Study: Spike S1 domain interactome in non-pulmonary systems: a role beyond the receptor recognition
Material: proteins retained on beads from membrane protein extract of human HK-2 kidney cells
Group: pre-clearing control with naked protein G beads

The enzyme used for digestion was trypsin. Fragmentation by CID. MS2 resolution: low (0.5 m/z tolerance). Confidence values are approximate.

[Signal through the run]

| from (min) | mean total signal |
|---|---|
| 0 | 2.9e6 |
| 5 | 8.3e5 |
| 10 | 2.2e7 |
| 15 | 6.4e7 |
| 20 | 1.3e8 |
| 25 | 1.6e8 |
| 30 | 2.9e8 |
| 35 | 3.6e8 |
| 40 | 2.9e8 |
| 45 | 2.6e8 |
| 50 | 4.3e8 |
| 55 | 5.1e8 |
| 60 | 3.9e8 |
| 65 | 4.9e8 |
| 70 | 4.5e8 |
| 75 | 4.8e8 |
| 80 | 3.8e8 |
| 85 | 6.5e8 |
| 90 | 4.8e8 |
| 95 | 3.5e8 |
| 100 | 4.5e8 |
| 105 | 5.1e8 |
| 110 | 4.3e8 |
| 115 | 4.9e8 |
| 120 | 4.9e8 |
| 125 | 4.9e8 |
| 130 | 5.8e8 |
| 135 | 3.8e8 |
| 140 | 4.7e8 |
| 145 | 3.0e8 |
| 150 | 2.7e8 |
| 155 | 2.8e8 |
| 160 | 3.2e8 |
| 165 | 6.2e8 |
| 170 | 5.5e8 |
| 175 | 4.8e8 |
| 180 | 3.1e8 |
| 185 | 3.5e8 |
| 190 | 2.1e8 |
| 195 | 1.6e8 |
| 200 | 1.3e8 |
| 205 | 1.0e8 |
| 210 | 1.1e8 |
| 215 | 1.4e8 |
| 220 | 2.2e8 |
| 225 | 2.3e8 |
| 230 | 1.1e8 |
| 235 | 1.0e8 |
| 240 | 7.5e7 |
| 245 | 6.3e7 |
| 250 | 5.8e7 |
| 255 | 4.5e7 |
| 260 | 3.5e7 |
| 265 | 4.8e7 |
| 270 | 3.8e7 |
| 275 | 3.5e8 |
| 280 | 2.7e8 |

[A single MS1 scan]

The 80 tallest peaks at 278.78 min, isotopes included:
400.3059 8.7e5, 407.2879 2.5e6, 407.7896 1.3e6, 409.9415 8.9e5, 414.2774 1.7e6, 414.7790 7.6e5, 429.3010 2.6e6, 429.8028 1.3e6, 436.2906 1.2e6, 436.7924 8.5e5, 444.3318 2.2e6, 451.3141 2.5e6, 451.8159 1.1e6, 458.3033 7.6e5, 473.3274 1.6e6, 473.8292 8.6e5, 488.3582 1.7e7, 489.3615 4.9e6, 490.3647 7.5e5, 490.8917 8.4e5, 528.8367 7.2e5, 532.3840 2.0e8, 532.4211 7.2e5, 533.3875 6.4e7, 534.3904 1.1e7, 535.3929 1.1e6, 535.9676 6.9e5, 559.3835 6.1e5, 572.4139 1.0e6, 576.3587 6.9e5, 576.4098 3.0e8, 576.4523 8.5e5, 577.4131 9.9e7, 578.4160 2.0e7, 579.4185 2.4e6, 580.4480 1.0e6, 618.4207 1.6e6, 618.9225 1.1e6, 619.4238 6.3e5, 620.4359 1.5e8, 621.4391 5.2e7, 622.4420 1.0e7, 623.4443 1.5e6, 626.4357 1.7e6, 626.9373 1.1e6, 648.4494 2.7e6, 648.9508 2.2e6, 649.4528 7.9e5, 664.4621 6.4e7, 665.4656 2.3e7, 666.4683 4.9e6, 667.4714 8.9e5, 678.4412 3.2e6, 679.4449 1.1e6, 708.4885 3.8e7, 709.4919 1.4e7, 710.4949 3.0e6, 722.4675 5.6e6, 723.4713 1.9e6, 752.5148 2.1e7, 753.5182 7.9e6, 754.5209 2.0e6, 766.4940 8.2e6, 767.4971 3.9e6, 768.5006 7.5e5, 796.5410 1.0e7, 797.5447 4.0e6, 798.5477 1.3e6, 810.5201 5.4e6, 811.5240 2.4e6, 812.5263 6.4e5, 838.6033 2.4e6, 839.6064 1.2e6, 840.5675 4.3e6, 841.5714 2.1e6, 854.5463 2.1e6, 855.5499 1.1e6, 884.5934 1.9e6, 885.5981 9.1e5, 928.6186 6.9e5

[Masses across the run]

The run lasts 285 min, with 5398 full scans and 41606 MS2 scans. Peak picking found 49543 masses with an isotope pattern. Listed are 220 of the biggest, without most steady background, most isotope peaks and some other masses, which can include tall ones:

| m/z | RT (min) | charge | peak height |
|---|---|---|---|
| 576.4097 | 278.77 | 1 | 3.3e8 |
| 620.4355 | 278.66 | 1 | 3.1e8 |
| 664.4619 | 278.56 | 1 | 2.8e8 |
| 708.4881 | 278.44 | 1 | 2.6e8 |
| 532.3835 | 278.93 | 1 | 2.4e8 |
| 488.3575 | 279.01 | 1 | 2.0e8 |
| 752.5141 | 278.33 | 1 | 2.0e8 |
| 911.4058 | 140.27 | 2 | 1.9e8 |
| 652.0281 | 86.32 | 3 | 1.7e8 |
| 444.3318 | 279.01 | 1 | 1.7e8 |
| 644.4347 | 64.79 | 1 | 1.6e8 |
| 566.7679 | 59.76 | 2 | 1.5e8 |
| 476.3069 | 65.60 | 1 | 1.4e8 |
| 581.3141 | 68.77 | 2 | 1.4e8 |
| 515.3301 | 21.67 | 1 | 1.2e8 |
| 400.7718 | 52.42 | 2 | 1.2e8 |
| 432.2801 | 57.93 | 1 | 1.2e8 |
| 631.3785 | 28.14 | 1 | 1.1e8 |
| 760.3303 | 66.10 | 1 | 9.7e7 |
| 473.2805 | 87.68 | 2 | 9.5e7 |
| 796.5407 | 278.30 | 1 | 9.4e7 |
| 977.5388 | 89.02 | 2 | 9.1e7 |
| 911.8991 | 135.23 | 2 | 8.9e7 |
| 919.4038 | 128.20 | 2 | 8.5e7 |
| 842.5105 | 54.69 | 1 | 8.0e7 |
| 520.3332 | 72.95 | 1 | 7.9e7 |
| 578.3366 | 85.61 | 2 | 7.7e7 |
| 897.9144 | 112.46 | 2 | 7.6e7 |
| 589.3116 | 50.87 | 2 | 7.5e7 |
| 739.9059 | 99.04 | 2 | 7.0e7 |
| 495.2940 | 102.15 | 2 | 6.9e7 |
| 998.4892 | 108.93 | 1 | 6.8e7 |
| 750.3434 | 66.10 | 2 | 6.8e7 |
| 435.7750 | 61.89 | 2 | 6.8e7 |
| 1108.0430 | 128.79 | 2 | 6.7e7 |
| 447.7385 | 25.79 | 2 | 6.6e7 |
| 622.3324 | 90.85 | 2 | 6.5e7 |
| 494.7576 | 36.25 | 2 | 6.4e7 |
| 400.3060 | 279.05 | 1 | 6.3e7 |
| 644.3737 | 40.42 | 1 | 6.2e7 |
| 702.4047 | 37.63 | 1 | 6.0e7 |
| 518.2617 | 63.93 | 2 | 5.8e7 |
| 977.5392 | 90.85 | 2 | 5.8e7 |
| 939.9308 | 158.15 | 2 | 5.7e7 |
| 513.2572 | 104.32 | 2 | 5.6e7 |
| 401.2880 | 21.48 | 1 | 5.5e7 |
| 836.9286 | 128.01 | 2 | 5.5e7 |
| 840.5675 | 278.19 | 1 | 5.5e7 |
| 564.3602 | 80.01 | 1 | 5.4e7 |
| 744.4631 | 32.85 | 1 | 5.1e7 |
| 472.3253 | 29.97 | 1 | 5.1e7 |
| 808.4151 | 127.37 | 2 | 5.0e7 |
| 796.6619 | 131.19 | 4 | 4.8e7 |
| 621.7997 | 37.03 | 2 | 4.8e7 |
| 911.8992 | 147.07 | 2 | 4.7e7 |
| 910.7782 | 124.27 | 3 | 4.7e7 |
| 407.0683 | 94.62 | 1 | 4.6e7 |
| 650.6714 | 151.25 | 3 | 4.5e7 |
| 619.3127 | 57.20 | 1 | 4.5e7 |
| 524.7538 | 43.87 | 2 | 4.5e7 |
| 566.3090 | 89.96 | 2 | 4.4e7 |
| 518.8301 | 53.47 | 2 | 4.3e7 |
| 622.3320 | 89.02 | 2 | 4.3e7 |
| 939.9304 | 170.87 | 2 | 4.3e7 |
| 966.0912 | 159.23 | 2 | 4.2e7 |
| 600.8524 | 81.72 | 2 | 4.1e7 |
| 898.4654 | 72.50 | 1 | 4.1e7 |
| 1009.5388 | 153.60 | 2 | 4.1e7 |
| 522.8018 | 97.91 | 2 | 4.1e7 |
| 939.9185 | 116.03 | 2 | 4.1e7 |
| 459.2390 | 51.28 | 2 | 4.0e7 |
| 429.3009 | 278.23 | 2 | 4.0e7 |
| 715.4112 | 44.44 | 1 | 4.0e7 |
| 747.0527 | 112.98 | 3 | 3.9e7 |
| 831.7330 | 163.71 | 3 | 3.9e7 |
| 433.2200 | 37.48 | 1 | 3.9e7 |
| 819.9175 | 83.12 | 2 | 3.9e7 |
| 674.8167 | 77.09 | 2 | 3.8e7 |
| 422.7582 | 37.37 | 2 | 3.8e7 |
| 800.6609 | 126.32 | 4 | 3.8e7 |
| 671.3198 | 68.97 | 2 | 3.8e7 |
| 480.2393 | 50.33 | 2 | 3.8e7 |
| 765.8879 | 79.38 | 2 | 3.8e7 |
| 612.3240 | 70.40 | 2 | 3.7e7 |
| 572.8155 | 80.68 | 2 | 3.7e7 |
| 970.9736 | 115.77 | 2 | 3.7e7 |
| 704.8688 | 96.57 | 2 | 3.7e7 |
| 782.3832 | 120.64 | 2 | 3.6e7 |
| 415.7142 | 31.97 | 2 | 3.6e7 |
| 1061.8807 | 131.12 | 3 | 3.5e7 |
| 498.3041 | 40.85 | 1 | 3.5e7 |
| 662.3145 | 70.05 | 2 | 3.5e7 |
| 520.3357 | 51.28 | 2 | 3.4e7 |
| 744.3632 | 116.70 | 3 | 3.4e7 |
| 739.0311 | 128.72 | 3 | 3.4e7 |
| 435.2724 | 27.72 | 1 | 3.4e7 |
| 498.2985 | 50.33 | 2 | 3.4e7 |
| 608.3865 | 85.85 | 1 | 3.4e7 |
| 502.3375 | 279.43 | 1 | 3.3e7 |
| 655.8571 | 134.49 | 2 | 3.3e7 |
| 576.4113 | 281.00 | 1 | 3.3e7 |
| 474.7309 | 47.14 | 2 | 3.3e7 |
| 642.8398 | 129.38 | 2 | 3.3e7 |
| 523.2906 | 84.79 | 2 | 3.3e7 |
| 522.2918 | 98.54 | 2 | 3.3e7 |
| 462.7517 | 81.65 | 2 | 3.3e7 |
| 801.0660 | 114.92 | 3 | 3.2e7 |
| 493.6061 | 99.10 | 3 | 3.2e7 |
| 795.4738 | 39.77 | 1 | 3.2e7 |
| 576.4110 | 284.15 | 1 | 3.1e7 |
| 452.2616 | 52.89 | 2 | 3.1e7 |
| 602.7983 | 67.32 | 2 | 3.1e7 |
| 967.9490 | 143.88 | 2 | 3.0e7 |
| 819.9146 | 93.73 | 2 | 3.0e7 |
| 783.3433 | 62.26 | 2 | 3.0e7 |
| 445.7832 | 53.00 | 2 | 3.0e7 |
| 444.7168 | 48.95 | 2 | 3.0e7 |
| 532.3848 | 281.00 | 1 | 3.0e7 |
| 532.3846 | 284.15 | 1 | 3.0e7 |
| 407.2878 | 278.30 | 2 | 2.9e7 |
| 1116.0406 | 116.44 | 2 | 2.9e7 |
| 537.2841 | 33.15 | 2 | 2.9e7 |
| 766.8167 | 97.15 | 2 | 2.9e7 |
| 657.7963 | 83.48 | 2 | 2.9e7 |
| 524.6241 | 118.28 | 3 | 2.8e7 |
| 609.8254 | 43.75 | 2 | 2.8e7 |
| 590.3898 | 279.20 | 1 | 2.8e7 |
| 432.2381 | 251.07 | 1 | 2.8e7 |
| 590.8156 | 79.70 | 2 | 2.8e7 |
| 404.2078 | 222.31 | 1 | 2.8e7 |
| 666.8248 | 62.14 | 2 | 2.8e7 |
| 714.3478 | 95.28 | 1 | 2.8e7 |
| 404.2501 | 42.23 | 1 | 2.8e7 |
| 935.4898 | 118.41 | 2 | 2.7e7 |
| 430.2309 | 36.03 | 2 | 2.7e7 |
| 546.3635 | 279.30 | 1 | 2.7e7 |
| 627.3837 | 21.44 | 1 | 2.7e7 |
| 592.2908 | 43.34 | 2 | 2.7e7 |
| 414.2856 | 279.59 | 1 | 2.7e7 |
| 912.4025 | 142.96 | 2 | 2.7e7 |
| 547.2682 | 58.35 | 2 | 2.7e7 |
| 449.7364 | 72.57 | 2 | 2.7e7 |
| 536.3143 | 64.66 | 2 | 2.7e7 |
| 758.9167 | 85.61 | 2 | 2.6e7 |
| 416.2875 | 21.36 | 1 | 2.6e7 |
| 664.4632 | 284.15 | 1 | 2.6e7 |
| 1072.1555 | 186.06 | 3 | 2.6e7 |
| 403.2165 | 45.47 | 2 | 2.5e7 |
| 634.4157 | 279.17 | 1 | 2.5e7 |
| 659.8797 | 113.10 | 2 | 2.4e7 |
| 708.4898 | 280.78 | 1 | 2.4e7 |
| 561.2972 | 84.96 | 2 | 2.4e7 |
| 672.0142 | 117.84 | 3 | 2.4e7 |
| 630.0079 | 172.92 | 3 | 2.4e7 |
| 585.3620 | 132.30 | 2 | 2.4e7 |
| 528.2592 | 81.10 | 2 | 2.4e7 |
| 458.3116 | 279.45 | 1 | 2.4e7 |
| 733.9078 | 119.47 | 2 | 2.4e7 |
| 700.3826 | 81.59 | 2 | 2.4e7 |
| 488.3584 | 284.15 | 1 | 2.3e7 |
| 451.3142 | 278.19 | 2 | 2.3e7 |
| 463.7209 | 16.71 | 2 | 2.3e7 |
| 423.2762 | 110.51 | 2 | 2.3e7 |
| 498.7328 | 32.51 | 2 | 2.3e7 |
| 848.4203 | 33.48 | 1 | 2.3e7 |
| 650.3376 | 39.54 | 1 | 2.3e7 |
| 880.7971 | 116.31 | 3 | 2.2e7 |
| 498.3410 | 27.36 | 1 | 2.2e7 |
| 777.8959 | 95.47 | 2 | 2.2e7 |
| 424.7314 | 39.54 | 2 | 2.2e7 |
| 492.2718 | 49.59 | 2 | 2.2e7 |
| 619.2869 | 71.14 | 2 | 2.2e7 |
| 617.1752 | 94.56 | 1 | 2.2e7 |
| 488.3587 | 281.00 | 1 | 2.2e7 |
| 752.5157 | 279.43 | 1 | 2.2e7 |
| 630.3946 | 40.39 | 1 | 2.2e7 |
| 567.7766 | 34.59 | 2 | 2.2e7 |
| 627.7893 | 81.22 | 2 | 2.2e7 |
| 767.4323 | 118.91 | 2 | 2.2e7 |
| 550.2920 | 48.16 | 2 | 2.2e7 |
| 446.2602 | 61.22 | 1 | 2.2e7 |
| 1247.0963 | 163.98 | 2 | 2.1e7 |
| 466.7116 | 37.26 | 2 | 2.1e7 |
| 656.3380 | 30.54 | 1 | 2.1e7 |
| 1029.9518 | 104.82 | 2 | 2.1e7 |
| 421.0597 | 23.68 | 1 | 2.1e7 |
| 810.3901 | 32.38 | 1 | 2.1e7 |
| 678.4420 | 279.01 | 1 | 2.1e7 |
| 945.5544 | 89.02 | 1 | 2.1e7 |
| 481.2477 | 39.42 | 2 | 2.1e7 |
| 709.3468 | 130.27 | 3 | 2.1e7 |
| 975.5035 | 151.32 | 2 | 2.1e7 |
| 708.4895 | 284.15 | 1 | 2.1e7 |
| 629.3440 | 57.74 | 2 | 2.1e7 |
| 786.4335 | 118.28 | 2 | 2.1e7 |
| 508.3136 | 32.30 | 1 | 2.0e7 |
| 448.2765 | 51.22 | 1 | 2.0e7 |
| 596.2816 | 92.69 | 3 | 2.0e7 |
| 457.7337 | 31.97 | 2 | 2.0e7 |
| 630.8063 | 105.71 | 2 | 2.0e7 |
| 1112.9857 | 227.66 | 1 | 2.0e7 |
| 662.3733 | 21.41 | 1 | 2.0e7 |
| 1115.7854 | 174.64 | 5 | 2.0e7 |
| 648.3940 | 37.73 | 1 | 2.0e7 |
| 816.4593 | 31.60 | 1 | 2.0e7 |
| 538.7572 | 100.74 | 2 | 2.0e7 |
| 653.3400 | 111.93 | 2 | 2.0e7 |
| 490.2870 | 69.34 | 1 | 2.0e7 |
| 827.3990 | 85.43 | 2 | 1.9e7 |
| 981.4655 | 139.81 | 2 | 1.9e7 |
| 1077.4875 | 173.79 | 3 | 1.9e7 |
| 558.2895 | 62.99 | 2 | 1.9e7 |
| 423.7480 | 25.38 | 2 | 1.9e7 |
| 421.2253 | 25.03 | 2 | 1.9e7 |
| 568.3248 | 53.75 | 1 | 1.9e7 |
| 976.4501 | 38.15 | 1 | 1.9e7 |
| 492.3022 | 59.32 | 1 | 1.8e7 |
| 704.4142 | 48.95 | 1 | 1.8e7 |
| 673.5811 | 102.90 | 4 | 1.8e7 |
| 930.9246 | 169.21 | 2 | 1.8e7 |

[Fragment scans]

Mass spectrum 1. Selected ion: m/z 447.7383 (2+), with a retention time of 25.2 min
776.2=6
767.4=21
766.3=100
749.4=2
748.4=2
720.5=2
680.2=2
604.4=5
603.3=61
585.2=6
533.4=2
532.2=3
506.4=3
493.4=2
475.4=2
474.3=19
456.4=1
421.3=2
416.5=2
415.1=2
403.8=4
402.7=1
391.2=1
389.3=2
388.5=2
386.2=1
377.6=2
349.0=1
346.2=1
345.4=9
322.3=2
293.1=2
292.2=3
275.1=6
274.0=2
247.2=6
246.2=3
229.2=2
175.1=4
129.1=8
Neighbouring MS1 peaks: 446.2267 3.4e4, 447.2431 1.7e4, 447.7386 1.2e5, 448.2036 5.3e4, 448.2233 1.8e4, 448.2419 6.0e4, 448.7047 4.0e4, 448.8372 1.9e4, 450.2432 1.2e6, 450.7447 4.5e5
Identified fragments: y1 at 175.1, y2 at 246.2, y3 at 345.4, y4 at 474.3, y5 at 603.3, y6 at 766.3, b2 at 292.2, b3 at 421.3, y5-H2O at 585.2, y6-H2O at 748.4, b2-NH3 at 275.1, b4-H2O at 532.2, y4 isotope at 475.4, y5 isotope at 604.4, y6 isotope at 767.4
ID: KYEEVAR, confident
From: Tropomyosin alpha-1 chain (TPM1, P09493) (or a close relative)

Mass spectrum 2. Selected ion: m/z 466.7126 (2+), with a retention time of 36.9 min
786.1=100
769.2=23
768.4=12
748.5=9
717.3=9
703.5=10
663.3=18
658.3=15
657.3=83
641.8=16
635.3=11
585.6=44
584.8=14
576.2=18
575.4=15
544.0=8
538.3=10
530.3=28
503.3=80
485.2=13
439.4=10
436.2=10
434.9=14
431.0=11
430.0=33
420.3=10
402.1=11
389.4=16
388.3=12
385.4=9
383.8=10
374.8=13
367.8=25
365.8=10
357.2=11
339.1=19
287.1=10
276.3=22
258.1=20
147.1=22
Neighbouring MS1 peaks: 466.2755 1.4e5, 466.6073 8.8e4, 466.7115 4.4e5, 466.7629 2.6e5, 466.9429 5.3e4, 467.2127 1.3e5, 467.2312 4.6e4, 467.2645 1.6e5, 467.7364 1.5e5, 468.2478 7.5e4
Identified fragments: y1 at 147.1, y2 at 276.3, y3 at 389.4, y4 at 503.3, y5 at 663.3, y6++ at 367.8, b4 at 430.0, b5 at 544.0, b6 at 657.3, b7 at 786.1, y2-H2O at 258.1, y4-H2O at 485.2, y6-NH3 at 717.3, b7-H2O at 768.4, b7-NH3 at 769.2, b4 isotope at 431.0, b6 isotope at 658.3
ID: [-17.0265]-QSAC[+57.0215]NLEK, confident
From: Myosin-9 (MYH9, P35579)

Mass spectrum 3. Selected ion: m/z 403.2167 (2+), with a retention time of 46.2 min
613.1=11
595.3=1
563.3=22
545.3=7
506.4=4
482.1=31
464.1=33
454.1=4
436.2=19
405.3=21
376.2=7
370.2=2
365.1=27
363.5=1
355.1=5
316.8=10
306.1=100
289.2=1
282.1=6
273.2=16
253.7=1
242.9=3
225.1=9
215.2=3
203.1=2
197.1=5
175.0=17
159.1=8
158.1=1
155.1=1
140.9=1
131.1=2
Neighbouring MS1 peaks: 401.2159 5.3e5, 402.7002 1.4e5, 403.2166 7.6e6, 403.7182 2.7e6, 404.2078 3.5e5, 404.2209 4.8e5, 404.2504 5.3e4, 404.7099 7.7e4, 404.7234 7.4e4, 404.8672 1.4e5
Identified fragments: y1 at 175.0, y2 at 306.1, y3 at 405.3, y4 at 506.4, y5 at 563.3, b2 at 242.9, y5-H2O at 545.3, y5-H2O++ at 273.2, b2-H2O at 225.1, b6-H2O at 613.1, a2 at 215.2
ID: ELGTVMR, confident
From: Calmodulin-1 (CALM1, P0DP23) (or a close relative)

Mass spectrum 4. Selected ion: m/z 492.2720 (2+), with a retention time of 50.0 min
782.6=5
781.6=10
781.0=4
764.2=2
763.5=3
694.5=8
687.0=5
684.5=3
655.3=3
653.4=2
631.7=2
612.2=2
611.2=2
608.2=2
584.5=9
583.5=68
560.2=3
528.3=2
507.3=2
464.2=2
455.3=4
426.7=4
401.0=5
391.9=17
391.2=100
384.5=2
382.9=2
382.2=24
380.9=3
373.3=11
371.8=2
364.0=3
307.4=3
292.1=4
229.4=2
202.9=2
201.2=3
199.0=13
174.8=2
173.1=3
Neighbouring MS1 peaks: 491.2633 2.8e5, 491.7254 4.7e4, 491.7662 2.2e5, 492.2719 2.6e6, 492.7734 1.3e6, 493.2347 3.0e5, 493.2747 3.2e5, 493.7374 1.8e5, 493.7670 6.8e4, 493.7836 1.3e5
Identified fragments: y3 at 373.3, y5 at 583.5, y6 at 684.5, y7 at 781.6, y7++ at 391.2, y7-H2O at 763.5, y7-H2O++ at 382.2, y5 isotope at 584.5, y7 isotope at 782.6
ID: MAPTPIPTR, confident
From: Drebrin (DBN1, Q16643)

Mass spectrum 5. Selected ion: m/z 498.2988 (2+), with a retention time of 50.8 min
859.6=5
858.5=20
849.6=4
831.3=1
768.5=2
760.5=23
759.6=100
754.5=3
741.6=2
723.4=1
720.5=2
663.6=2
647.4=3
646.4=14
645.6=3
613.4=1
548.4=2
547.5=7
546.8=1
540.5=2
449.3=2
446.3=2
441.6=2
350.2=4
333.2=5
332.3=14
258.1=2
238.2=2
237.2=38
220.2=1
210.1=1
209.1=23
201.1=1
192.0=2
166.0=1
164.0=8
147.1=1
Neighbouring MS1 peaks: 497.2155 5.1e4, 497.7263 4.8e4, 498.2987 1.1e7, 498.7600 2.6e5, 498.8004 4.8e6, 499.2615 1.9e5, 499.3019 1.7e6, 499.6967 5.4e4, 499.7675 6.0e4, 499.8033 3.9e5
Identified fragments: y1 at 147.1, y6 at 646.4, y7 at 759.6, y8 at 858.5, b2 at 237.2, b3 at 350.2, b4 at 449.3, b6 at 663.6, b7 at 720.5, b8 at 849.6, y7-H2O at 741.6, b3-H2O at 332.3, a2 at 209.1, y6 isotope at 647.4, y7 isotope at 760.5, y8 isotope at 859.6
ID: HVLVTLGEK, confident
From: Myosin light polypeptide 6 (MYL6, P60660)

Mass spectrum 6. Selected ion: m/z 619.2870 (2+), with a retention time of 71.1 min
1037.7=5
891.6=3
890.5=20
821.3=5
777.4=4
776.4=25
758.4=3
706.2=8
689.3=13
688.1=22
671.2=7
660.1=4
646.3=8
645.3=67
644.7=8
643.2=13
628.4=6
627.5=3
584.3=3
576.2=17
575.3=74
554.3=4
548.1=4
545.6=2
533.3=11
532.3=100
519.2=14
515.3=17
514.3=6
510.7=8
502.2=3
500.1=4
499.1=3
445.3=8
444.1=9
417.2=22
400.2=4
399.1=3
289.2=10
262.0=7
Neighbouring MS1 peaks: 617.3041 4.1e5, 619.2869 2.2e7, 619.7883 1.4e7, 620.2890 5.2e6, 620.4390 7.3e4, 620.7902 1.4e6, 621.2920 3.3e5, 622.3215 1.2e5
Identified fragments: y2 at 289.2, y3 at 417.2, y4 at 532.3, y5 at 645.3, y6 at 776.4, y7 at 890.5, y8++ at 519.2, b6 at 706.2, b7 at 821.3, y3-H2O at 399.1, y3-NH3 at 400.2, y4-H2O at 514.3, y4-NH3 at 515.3, y5-H2O at 627.5, y5-NH3 at 628.4, y6-H2O at 758.4, b4-H2O at 444.1, b5-H2O at 575.3, b6-H2O at 688.1, y4 isotope at 533.3, y5 isotope at 646.3, y6 isotope at 777.4, y7 isotope at 891.6
ID: EAFNMIDQNR, confident
From: Myosin regulatory light polypeptide 9 (MYL9, P24844) (or a close relative)

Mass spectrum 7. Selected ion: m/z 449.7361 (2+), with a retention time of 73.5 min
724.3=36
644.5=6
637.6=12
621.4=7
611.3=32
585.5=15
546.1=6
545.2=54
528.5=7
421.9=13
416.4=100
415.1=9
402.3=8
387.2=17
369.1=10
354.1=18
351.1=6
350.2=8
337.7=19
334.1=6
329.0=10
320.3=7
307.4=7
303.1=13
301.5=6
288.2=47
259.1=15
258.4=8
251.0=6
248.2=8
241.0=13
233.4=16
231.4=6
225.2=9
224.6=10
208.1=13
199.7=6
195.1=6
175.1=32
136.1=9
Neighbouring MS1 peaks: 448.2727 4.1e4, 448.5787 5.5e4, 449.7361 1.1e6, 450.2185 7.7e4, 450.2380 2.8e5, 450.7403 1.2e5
Identified fragments: y1 at 175.1, y2 at 288.2, y3 at 416.4, y4 at 545.2, y5++ at 337.7, b2 at 225.2, b3 at 354.1, b5 at 611.3, b6 at 724.3, b2-NH3 at 208.1, y4 isotope at 546.1
ID: [-17.0265]-QLEEQLR, confident
From: Isoform 3 of Tropomyosin alpha-1 chain (TPM1, P09493-3) (or a close relative)

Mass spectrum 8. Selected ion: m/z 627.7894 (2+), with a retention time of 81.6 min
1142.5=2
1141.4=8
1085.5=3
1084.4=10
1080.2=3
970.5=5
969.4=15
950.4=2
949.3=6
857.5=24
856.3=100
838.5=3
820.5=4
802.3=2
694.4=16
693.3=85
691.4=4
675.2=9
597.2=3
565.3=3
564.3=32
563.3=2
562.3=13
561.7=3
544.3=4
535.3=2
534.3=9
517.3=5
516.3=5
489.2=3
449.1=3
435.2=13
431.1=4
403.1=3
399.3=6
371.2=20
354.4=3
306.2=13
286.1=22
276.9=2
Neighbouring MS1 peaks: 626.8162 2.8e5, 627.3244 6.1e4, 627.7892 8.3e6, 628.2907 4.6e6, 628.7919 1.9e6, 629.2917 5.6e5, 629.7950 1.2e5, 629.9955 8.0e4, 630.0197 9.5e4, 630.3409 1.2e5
Identified fragments: y2 at 306.2, y3 at 435.2, y4 at 564.3, y5 at 693.3, y6 at 856.3, y7 at 969.4, y8 at 1084.4, y9 at 1141.4, b3 at 286.1, b4 at 399.3, b5 at 562.3, b6 at 691.4, b8 at 949.3, y5-H2O at 675.2, y6-H2O at 838.5, b5-H2O at 544.3, b7-H2O at 802.3, a4 at 371.2, b5 isotope at 563.3, y4 isotope at 565.3, y5 isotope at 694.4, y6 isotope at 857.5, b8 isotope at 950.4, y7 isotope at 970.5, y8 isotope at 1085.5, y9 isotope at 1142.5
ID: LGDLYEEEMR, confident
From: Vimentin (VIM, P08670)

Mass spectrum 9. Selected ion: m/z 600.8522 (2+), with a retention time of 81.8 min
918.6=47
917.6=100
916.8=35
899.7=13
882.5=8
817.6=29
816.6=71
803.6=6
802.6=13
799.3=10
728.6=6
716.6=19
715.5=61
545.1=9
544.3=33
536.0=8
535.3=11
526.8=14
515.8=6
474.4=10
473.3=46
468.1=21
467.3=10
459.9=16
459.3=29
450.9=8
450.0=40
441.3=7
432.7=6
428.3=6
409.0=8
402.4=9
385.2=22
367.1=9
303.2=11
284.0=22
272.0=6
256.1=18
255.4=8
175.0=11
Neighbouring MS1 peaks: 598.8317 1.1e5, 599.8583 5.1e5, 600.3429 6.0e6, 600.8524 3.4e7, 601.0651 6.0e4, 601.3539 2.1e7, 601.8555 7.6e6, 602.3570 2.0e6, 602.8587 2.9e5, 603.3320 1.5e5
Identified fragments: y1 at 175.0, y2 at 303.2, y3 at 402.4, y4 at 473.3, y6 at 715.5, y7 at 816.6, y7++ at 409.0, y8 at 917.6, y8++ at 459.3, y9++ at 515.8, y10++ at 544.3, b3 at 284.0, b4 at 385.2, b7 at 728.6, b8 at 799.3, b4-H2O at 367.1, b5-H2O at 468.1, a3 at 256.1, y4 isotope at 474.4, y6 isotope at 716.6, y7 isotope at 817.6, y8 isotope at 918.6
ID: [+42.0106]-AGITTIEAVKR, confident
From: Isoform 2 of Tropomyosin alpha-3 chain (TPM3, P06753-2) (or a close relative)

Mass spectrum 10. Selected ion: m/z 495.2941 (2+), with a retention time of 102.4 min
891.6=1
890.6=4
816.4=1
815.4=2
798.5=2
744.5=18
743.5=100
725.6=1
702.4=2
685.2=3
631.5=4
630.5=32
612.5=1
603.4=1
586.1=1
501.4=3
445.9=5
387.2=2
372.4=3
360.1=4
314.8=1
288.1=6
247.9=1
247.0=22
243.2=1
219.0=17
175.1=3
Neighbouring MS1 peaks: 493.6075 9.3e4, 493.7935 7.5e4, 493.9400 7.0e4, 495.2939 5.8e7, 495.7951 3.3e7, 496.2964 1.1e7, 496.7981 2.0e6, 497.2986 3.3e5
Identified fragments: y1 at 175.1, y2 at 288.1, y3 at 387.2, y4 at 501.4, y5 at 630.5, y6 at 743.5, y6++ at 372.4, y7 at 890.6, y7++ at 445.9, b2 at 247.0, b3 at 360.1, b5 at 603.4, b6 at 702.4, b7 at 815.4, b6-NH3 at 685.2, b7-NH3 at 798.5, a2 at 219.0, y5 isotope at 631.5, y6 isotope at 744.5, b7 isotope at 816.4, y7 isotope at 891.6
ID: VFLENVIR, confident
From: Histone H4 (H4C1, P62805)

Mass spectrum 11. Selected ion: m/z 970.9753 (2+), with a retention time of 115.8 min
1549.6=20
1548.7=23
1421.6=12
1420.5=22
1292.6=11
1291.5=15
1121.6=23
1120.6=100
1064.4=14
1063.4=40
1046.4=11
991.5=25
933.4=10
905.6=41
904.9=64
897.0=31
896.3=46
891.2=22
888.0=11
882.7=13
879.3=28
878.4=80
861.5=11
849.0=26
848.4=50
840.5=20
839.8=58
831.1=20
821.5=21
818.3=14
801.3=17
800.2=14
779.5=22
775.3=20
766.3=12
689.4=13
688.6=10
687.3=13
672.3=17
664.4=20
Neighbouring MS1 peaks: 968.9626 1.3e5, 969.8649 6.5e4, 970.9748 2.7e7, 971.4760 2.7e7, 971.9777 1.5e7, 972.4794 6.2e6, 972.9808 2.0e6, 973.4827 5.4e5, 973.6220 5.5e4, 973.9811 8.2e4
Identified fragments: y9 at 1063.4, b6 at 664.4, b7 at 779.5, b8 at 878.4, b9 at 991.5, b10 at 1120.6, b12 at 1291.5, b13 at 1420.5, b14 at 1548.7, b15++ at 848.4, b16++ at 904.9, y8-NH3 at 933.4, y9-NH3 at 1046.4, b8-NH3 at 861.5, y7 or y14++ at 821.5, b8 isotope at 879.3, y9 isotope at 1064.4, b10 isotope at 1121.6, b12 isotope at 1292.6, b13 isotope at 1421.6, b14 isotope at 1549.6
ID: LGEHNIDVLEGNEQFIN, confident
From: Trypsin (P00761, Sus scrofa), a common contaminant

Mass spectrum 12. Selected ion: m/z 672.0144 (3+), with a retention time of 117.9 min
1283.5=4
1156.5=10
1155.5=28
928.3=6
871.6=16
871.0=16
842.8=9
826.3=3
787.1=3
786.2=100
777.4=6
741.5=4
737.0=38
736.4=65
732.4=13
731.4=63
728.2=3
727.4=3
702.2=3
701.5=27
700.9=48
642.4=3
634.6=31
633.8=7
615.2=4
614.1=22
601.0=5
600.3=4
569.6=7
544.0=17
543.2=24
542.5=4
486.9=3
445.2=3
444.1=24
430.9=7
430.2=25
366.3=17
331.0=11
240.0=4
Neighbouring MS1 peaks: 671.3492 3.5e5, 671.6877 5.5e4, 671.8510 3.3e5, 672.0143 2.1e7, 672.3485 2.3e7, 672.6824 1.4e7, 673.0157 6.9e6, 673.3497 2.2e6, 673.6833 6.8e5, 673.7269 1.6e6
Identified fragments: y6 at 731.4, y6++ at 366.3, y8++ at 486.9, y10++ at 600.3, y12++ at 700.9, y13++ at 736.4, y14++ at 786.2, y15++ at 842.8, y16++ at 871.0, b3 at 331.0, b4 at 444.1, b5 at 543.2, b6 at 614.1, b9 at 928.3, b11 at 1155.5, b12 at 1283.5, b12++ at 642.4, y13-H2O++ at 727.4, y3-H2O or y7++ at 430.2, y17+++ or y5 at 634.6, b4 isotope at 445.2, b6 isotope at 615.2, y6 isotope at 732.4, b11 isotope at 1156.5
ID: [+42.0106]-AC[+57.0215]GLVASNLNLKPGEC[+57.0215]LR, confident
From: Galectin-1 (LGALS1, P09382)

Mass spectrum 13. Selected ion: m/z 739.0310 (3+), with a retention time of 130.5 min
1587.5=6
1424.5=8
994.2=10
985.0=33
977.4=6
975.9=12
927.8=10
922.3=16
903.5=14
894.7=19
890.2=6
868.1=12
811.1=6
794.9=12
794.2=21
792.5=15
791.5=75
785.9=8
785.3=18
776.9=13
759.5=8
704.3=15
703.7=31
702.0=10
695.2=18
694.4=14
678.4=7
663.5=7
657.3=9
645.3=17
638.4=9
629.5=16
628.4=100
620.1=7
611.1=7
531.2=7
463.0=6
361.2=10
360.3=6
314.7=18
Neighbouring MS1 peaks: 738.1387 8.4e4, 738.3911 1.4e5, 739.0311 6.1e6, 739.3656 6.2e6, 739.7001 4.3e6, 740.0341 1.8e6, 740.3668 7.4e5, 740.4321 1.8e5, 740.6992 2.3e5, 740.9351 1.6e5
Identified fragments: y3 at 361.2, y5 at 531.2, y6 at 628.4, y6++ at 314.7, y7 at 791.5, y8 at 922.3, y12++ at 620.1, y13++ at 663.5, y19++ at 994.2, b4 at 463.0, b6 at 678.4, b9 at 977.4, b14 at 1424.5, b15 at 1587.5, b15++ at 794.2, b18++ at 927.8, y16-H2O++ at 811.1, y17-H2O++ at 868.1, y18-H2O++ at 903.5, y19-H2O++ at 985.0, b13-H2O++ at 638.4, b14-H2O++ at 703.7, b15-H2O++ at 785.3, y6 isotope at 629.5, y7 isotope at 792.5
ID: DLYANTVLSGGTTMYPGIADR, confident
From: Actin, cytoplasmic 1 (ACTB, P60709) (or a close relative)

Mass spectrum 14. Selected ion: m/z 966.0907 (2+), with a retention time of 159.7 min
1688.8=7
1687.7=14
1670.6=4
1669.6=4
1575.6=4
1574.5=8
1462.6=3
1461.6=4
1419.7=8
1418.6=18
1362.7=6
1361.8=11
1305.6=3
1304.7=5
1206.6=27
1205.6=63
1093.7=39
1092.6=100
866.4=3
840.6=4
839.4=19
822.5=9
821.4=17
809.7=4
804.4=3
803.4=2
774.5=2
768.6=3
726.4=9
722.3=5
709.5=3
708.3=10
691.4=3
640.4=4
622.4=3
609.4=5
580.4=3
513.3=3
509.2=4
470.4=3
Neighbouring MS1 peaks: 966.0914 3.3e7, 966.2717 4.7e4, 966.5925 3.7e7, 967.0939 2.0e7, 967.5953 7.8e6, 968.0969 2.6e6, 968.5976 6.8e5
Identified fragments: y4 at 470.4, y6 at 640.4, y7 at 768.6, y10 at 1092.6, y11 at 1205.6, y12 at 1304.7, y13 at 1361.8, y14 at 1418.6, y16++ at 809.7, b5 at 513.3, b8 at 726.4, b9 at 839.4, b15 at 1461.6, b17 at 1687.7, y6-H2O at 622.4, b7-H2O at 609.4, b8-H2O at 708.3, b9-H2O at 821.4, b9 isotope at 840.6, y10 isotope at 1093.7, y11 isotope at 1206.6, y12 isotope at 1305.6, y14 isotope at 1419.7, b15 isotope at 1462.6, b17 isotope at 1688.8
ID: VTIAQGGVLPNIQAVLLPK, confident
From: Histone H2AX (H2AX, P16104) (or a close relative)

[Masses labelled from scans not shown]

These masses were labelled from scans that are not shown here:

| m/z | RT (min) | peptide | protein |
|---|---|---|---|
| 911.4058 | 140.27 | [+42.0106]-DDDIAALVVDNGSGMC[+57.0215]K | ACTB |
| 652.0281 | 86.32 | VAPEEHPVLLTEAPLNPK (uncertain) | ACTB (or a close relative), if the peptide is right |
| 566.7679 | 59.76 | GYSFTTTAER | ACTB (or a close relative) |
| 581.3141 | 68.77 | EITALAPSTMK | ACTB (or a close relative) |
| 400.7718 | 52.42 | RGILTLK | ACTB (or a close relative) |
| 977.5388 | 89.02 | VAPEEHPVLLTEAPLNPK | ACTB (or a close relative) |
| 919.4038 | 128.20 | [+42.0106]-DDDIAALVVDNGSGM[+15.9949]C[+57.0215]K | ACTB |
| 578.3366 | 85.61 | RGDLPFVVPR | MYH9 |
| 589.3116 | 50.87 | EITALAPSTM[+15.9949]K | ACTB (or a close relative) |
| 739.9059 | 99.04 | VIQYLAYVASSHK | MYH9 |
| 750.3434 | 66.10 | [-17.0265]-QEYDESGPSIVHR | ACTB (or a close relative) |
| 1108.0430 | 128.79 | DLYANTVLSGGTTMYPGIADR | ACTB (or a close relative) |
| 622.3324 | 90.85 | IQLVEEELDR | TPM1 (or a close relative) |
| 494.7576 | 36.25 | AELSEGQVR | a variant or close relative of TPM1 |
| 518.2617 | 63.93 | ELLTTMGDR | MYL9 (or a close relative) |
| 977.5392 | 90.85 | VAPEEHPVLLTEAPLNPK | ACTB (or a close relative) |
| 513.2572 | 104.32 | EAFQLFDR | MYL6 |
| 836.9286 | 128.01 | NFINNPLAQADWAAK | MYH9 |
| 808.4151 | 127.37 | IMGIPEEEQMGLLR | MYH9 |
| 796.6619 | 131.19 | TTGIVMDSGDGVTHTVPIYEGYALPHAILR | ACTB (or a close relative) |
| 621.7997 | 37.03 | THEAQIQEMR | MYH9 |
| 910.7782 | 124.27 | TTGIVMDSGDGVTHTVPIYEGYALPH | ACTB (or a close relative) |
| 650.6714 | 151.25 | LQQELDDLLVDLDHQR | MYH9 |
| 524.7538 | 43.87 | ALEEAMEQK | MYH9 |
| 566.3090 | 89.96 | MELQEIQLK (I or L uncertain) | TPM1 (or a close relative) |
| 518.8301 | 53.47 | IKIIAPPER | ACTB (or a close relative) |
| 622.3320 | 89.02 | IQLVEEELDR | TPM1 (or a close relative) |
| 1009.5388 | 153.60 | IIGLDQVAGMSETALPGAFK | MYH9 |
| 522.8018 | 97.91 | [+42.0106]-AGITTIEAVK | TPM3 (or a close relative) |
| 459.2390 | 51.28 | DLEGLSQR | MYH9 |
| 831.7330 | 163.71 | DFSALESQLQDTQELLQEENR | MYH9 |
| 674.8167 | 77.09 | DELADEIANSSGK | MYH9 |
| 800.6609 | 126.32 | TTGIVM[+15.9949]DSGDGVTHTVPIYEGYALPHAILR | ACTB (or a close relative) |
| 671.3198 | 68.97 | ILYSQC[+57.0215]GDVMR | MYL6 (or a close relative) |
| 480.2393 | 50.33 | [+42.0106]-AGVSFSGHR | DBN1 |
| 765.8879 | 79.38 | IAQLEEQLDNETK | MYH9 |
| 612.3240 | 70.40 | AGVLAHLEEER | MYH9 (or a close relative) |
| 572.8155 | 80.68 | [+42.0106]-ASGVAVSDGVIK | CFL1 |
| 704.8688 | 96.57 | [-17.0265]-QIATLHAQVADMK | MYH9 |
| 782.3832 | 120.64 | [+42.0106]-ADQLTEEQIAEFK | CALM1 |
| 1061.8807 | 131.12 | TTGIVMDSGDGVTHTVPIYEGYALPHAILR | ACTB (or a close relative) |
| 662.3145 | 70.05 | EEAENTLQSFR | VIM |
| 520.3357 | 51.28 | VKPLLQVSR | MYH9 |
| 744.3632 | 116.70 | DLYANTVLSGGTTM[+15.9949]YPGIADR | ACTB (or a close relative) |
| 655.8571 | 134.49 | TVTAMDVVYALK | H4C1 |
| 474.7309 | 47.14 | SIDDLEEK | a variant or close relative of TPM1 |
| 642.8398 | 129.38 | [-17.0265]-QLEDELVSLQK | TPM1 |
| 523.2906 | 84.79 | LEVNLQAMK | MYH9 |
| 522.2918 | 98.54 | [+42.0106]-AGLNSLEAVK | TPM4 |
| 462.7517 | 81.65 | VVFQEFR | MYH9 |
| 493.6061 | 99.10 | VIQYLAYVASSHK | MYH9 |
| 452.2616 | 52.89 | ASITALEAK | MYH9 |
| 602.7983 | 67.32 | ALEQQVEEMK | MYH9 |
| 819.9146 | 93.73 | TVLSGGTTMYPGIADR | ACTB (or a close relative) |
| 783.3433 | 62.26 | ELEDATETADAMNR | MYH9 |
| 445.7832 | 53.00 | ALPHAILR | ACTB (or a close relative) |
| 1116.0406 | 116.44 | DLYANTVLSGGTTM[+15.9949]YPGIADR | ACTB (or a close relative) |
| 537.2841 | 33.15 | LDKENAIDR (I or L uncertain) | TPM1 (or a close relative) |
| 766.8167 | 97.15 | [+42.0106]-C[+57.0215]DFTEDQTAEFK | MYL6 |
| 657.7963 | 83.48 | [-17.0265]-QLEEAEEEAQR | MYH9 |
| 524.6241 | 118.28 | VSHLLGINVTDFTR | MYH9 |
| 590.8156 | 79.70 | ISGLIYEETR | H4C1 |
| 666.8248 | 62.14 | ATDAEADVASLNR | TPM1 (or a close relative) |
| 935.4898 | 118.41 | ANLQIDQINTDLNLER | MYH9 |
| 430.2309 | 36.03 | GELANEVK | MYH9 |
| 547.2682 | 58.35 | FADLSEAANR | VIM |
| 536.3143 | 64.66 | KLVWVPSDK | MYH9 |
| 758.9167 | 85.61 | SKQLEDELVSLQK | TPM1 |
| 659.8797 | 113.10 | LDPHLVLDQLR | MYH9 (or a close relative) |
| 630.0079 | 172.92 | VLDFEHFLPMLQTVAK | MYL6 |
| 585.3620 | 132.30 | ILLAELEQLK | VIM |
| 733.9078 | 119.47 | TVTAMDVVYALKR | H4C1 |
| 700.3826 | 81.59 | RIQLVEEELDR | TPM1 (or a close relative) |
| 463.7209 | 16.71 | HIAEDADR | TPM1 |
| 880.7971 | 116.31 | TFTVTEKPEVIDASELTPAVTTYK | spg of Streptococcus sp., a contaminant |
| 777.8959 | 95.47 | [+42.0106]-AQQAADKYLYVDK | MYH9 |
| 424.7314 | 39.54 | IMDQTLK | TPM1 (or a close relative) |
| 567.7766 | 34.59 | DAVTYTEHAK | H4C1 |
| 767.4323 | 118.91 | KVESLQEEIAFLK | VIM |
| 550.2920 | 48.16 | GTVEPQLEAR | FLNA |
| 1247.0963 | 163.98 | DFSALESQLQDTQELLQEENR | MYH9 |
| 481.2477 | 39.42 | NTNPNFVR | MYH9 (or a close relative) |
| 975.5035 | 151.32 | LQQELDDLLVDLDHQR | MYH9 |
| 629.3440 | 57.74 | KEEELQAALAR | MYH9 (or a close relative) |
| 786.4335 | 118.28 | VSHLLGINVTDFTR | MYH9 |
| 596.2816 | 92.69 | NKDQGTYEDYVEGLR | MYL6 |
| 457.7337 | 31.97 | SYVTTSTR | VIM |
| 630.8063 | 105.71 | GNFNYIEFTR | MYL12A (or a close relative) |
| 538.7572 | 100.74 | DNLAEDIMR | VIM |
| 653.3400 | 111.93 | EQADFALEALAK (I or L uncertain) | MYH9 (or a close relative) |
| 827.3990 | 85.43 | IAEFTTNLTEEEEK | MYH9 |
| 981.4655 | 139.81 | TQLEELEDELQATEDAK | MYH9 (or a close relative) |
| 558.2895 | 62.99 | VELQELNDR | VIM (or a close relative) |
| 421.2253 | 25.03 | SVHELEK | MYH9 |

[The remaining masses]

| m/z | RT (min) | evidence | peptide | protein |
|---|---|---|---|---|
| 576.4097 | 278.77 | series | likely a PEG-type polymer or detergent, one of a series with steps of C2H4O | - |
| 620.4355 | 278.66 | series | likely a PEG-type polymer or detergent, one of a series with steps of C2H4O | - |
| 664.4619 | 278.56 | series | likely a PEG-type polymer or detergent, one of a series with steps of C2H4O | - |
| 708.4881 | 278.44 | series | likely a PEG-type polymer or detergent, one of a series with steps of C2H4O | - |
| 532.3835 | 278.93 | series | likely a PEG-type polymer or detergent, one of a series with steps of C2H4O | - |
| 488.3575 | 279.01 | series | likely a PEG-type polymer or detergent, one of a series with steps of C2H4O | - |
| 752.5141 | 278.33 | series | likely a PEG-type polymer or detergent, one of a series with steps of C2H4O | - |
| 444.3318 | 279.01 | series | likely a PEG-type polymer or detergent, one of a series with steps of C2H4O | - |
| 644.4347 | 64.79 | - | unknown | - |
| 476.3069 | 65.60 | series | likely a PEG-type polymer or detergent, one of a series with steps of C2H4O | - |
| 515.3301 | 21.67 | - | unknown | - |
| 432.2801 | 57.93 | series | likely a PEG-type polymer or detergent, one of a series with steps of C2H4O | - |
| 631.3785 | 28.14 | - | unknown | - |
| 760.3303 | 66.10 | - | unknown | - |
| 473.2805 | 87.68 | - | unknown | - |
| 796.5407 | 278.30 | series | likely a PEG-type polymer or detergent, one of a series with steps of C2H4O | - |
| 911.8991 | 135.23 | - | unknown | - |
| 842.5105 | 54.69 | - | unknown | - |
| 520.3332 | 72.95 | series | likely a PEG-type polymer or detergent, one of a series with steps of C2H4O | - |
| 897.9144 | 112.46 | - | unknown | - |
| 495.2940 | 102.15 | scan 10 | VFLENVIR | H4C1 |
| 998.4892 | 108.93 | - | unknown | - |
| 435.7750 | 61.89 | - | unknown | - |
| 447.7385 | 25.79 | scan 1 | KYEEVAR | TPM1 (or a close relative) |
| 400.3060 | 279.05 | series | likely a PEG-type polymer or detergent, one of a series with steps of C2H4O | - |
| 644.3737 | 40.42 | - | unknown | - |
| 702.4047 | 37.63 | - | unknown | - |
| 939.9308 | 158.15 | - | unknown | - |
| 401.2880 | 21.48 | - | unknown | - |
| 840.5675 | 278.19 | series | likely a PEG-type polymer or detergent, one of a series with steps of C2H4O | - |
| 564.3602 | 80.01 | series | likely a PEG-type polymer or detergent, one of a series with steps of C2H4O | - |
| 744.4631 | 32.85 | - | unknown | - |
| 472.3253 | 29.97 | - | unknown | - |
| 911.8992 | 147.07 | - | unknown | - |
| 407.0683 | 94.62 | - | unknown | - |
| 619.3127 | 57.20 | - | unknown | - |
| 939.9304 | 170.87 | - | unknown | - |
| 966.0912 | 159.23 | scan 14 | VTIAQGGVLPNIQAVLLPK | H2AX (or a close relative) |
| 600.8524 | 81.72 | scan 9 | [+42.0106]-AGITTIEAVKR | TPM3 (or a close relative) |
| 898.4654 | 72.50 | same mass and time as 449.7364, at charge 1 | [-17.0265]-QLEEQLR | TPM1 (or a close relative) |
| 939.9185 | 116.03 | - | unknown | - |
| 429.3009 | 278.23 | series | likely a PEG-type polymer or detergent, one of a series with steps of C2H4O | - |
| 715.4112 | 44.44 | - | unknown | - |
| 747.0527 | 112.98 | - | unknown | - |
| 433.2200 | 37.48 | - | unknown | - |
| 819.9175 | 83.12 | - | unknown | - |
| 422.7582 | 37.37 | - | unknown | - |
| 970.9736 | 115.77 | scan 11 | LGEHNIDVLEGNEQFIN | Trypsin (P00761) of Sus scrofa, a contaminant |
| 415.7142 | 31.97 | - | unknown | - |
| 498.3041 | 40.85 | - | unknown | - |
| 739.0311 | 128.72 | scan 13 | DLYANTVLSGGTTMYPGIADR | ACTB (or a close relative) |
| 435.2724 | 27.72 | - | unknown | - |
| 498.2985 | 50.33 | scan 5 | HVLVTLGEK | MYL6 |
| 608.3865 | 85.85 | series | likely a PEG-type polymer or detergent, one of a series with steps of C2H4O | - |
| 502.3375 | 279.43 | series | likely a PEG-type polymer or detergent, one of a series with steps of C2H4O | - |
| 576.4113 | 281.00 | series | likely a PEG-type polymer or detergent, one of a series with steps of C2H4O | - |
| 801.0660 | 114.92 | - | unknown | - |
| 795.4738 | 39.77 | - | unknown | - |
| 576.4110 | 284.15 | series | likely a PEG-type polymer or detergent, one of a series with steps of C2H4O | - |
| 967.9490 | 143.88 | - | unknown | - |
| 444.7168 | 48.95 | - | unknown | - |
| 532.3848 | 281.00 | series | likely a PEG-type polymer or detergent, one of a series with steps of C2H4O | - |
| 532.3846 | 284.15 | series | likely a PEG-type polymer or detergent, one of a series with steps of C2H4O | - |
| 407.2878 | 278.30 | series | likely a PEG-type polymer or detergent, one of a series with steps of C2H4O | - |
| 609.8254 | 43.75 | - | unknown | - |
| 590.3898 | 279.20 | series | likely a PEG-type polymer or detergent, one of a series with steps of C2H4O | - |
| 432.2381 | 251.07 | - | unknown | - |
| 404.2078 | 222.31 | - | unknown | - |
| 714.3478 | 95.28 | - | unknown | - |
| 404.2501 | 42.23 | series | likely a PEG-type polymer or detergent, one of a series with steps of C2H4O | - |
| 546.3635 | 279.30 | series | likely a PEG-type polymer or detergent, one of a series with steps of C2H4O | - |
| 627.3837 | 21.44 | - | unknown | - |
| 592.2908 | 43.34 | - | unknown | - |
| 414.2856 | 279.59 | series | likely a PEG-type polymer or detergent, one of a series with steps of C2H4O | - |
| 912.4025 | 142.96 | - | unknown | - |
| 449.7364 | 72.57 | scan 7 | [-17.0265]-QLEEQLR | TPM1 (or a close relative) |
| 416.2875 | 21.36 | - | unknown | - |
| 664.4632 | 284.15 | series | likely a PEG-type polymer or detergent, one of a series with steps of C2H4O | - |
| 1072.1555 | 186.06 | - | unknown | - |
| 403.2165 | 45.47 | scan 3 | ELGTVMR | CALM1 (or a close relative) |
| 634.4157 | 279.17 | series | likely a PEG-type polymer or detergent, one of a series with steps of C2H4O | - |
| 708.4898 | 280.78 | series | likely a PEG-type polymer or detergent, one of a series with steps of C2H4O | - |
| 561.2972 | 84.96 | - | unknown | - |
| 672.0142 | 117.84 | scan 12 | [+42.0106]-AC[+57.0215]GLVASNLNLKPGEC[+57.0215]LR | LGALS1 |
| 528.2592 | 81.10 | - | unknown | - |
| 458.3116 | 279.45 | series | likely a PEG-type polymer or detergent, one of a series with steps of C2H4O | - |
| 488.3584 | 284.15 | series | likely a PEG-type polymer or detergent, one of a series with steps of C2H4O | - |
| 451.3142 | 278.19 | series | likely a PEG-type polymer or detergent, one of a series with steps of C2H4O | - |
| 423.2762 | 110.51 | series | likely a PEG-type polymer or detergent, one of a series with steps of C2H4O | - |
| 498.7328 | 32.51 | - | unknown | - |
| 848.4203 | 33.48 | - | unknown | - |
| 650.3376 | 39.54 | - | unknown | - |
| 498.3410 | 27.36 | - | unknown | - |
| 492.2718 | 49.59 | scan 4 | MAPTPIPTR | DBN1 |
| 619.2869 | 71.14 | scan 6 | EAFNMIDQNR | MYL9 (or a close relative) |
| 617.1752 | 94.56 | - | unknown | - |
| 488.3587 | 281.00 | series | likely a PEG-type polymer or detergent, one of a series with steps of C2H4O | - |
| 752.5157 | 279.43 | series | likely a PEG-type polymer or detergent, one of a series with steps of C2H4O | - |
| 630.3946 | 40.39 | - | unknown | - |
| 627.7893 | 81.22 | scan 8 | LGDLYEEEMR | VIM |
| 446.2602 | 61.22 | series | likely a PEG-type polymer or detergent, one of a series with steps of C2H4O | - |
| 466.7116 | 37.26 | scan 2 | [-17.0265]-QSAC[+57.0215]NLEK | MYH9 |
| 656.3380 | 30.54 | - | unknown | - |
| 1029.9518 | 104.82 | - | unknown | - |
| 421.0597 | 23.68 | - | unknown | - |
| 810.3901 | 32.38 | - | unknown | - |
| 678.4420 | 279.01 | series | likely a PEG-type polymer or detergent, one of a series with steps of C2H4O | - |
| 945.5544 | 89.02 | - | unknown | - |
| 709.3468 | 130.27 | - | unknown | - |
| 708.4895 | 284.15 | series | likely a PEG-type polymer or detergent, one of a series with steps of C2H4O | - |
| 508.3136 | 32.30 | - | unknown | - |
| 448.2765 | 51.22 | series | likely a PEG-type polymer or detergent, one of a series with steps of C2H4O | - |
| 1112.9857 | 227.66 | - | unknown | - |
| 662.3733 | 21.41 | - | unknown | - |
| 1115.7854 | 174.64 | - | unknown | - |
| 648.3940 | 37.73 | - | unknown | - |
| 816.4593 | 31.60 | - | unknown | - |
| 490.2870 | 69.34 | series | likely a PEG-type polymer or detergent, one of a series with steps of C2H4O | - |
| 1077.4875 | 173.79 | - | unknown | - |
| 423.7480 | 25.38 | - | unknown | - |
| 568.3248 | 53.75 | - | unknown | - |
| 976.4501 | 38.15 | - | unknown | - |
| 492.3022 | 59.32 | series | likely a PEG-type polymer or detergent, one of a series with steps of C2H4O | - |
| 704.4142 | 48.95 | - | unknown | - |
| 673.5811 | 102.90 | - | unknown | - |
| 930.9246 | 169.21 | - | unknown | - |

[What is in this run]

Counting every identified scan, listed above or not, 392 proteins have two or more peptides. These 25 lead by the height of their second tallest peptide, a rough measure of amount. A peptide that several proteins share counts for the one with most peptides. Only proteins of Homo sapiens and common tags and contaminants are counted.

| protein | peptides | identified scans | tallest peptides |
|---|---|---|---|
| Actin, cytoplasmic 1 (ACTB, P60709) | 64 | 2126 | 2.6e8 1.9e8 1.7e8 |
| Trypsin (P00761, Sus scrofa), a common contaminant | 11 | 218 | 2.5e8 1.1e8 3.7e7 |
| Histone H2AX (H2AX, P16104) | 6 | 24 | 9.1e7 7.8e7 4.2e7 |
| Myosin-9 (MYH9, P35579) | 172 | 1247 | 7.7e7 7.0e7 6.3e7 |
| Tropomyosin alpha-1 chain (TPM1, P09493) | 34 | 144 | 6.6e7 6.5e7 6.4e7 |
| Histone H4 (H4C1, P62805) | 9 | 38 | 6.9e7 6.0e7 3.3e7 |
| Histone H2B type 1-D (H2BC5, P58876) (or a close relative) | 9 | 41 | 7.1e7 4.4e7 3.3e7 |
| Isoform 2 of Tropomyosin alpha-3 chain (TPM3, P06753-2) | 11 | 27 | 4.1e7 4.1e7 1.3e7 |
| Myosin light polypeptide 6 (MYL6, P60660) | 14 | 115 | 5.6e7 3.8e7 3.4e7 |
| Vimentin (VIM, P08670) | 45 | 186 | 3.6e7 3.5e7 2.7e7 |
| Histone H3.3 (H3-3A, P84243) | 5 | 20 | 3.5e7 3.1e7 1.2e7 |
| Calmodulin-1 (CALM1, P0DP23) | 16 | 107 | 3.6e7 2.5e7 1.8e7 |
| Drebrin (DBN1, Q16643) | 31 | 202 | 3.8e7 2.2e7 2.2e7 |
| Myosin regulatory light polypeptide 9 (MYL9, P24844) | 14 | 56 | 5.8e7 2.2e7 1.6e7 |
| Isoform 3 of Tropomyosin alpha-1 chain (TPM1, P09493-3) (or a close relative) | 6 | 39 | 2.7e7 2.2e7 1.8e7 |
| Filamin-A (FLNA, P21333) | 120 | 298 | 2.2e7 2.0e7 1.6e7 |
| Myosin regulatory light chain 12A (MYL12A, P19105) | 5 | 59 | 3.1e7 2.0e7 1.6e6 |
| Immunoglobulin G-binding protein G (spg, P06654, Streptococcus sp.), a common contaminant | 10 | 41 | 2.2e7 1.3e7 1.1e7 |
| Caldesmon (CALD1, Q05682) | 34 | 64 | 1.9e7 1.1e7 4.9e6 |
| Keratin, type I cytoskeletal 18 (KRT18, P05783) | 20 | 48 | 1.3e7 1.1e7 8.4e6 |
| F-actin-capping protein subunit alpha-1 (CAPZA1, P52907) | 11 | 25 | 1.2e7 9.9e6 6.4e6 |
| Myosin-10 (MYH10, P35580) | 101 | 235 | 9.5e6 9.5e6 8.9e6 |
| F-actin-capping protein subunit beta (CAPZB, P47756) | 17 | 40 | 1.1e7 9.4e6 5.4e6 |
| LIM domain and actin-binding protein 1 (LIMA1, Q9UHB6) | 22 | 39 | 1.3e7 9.1e6 5.4e6 |
| Keratin, type II cytoskeletal 1 (KRT1, P04264), a common contaminant | 23 | 48 | 1.0e7 8.8e6 7.7e6 |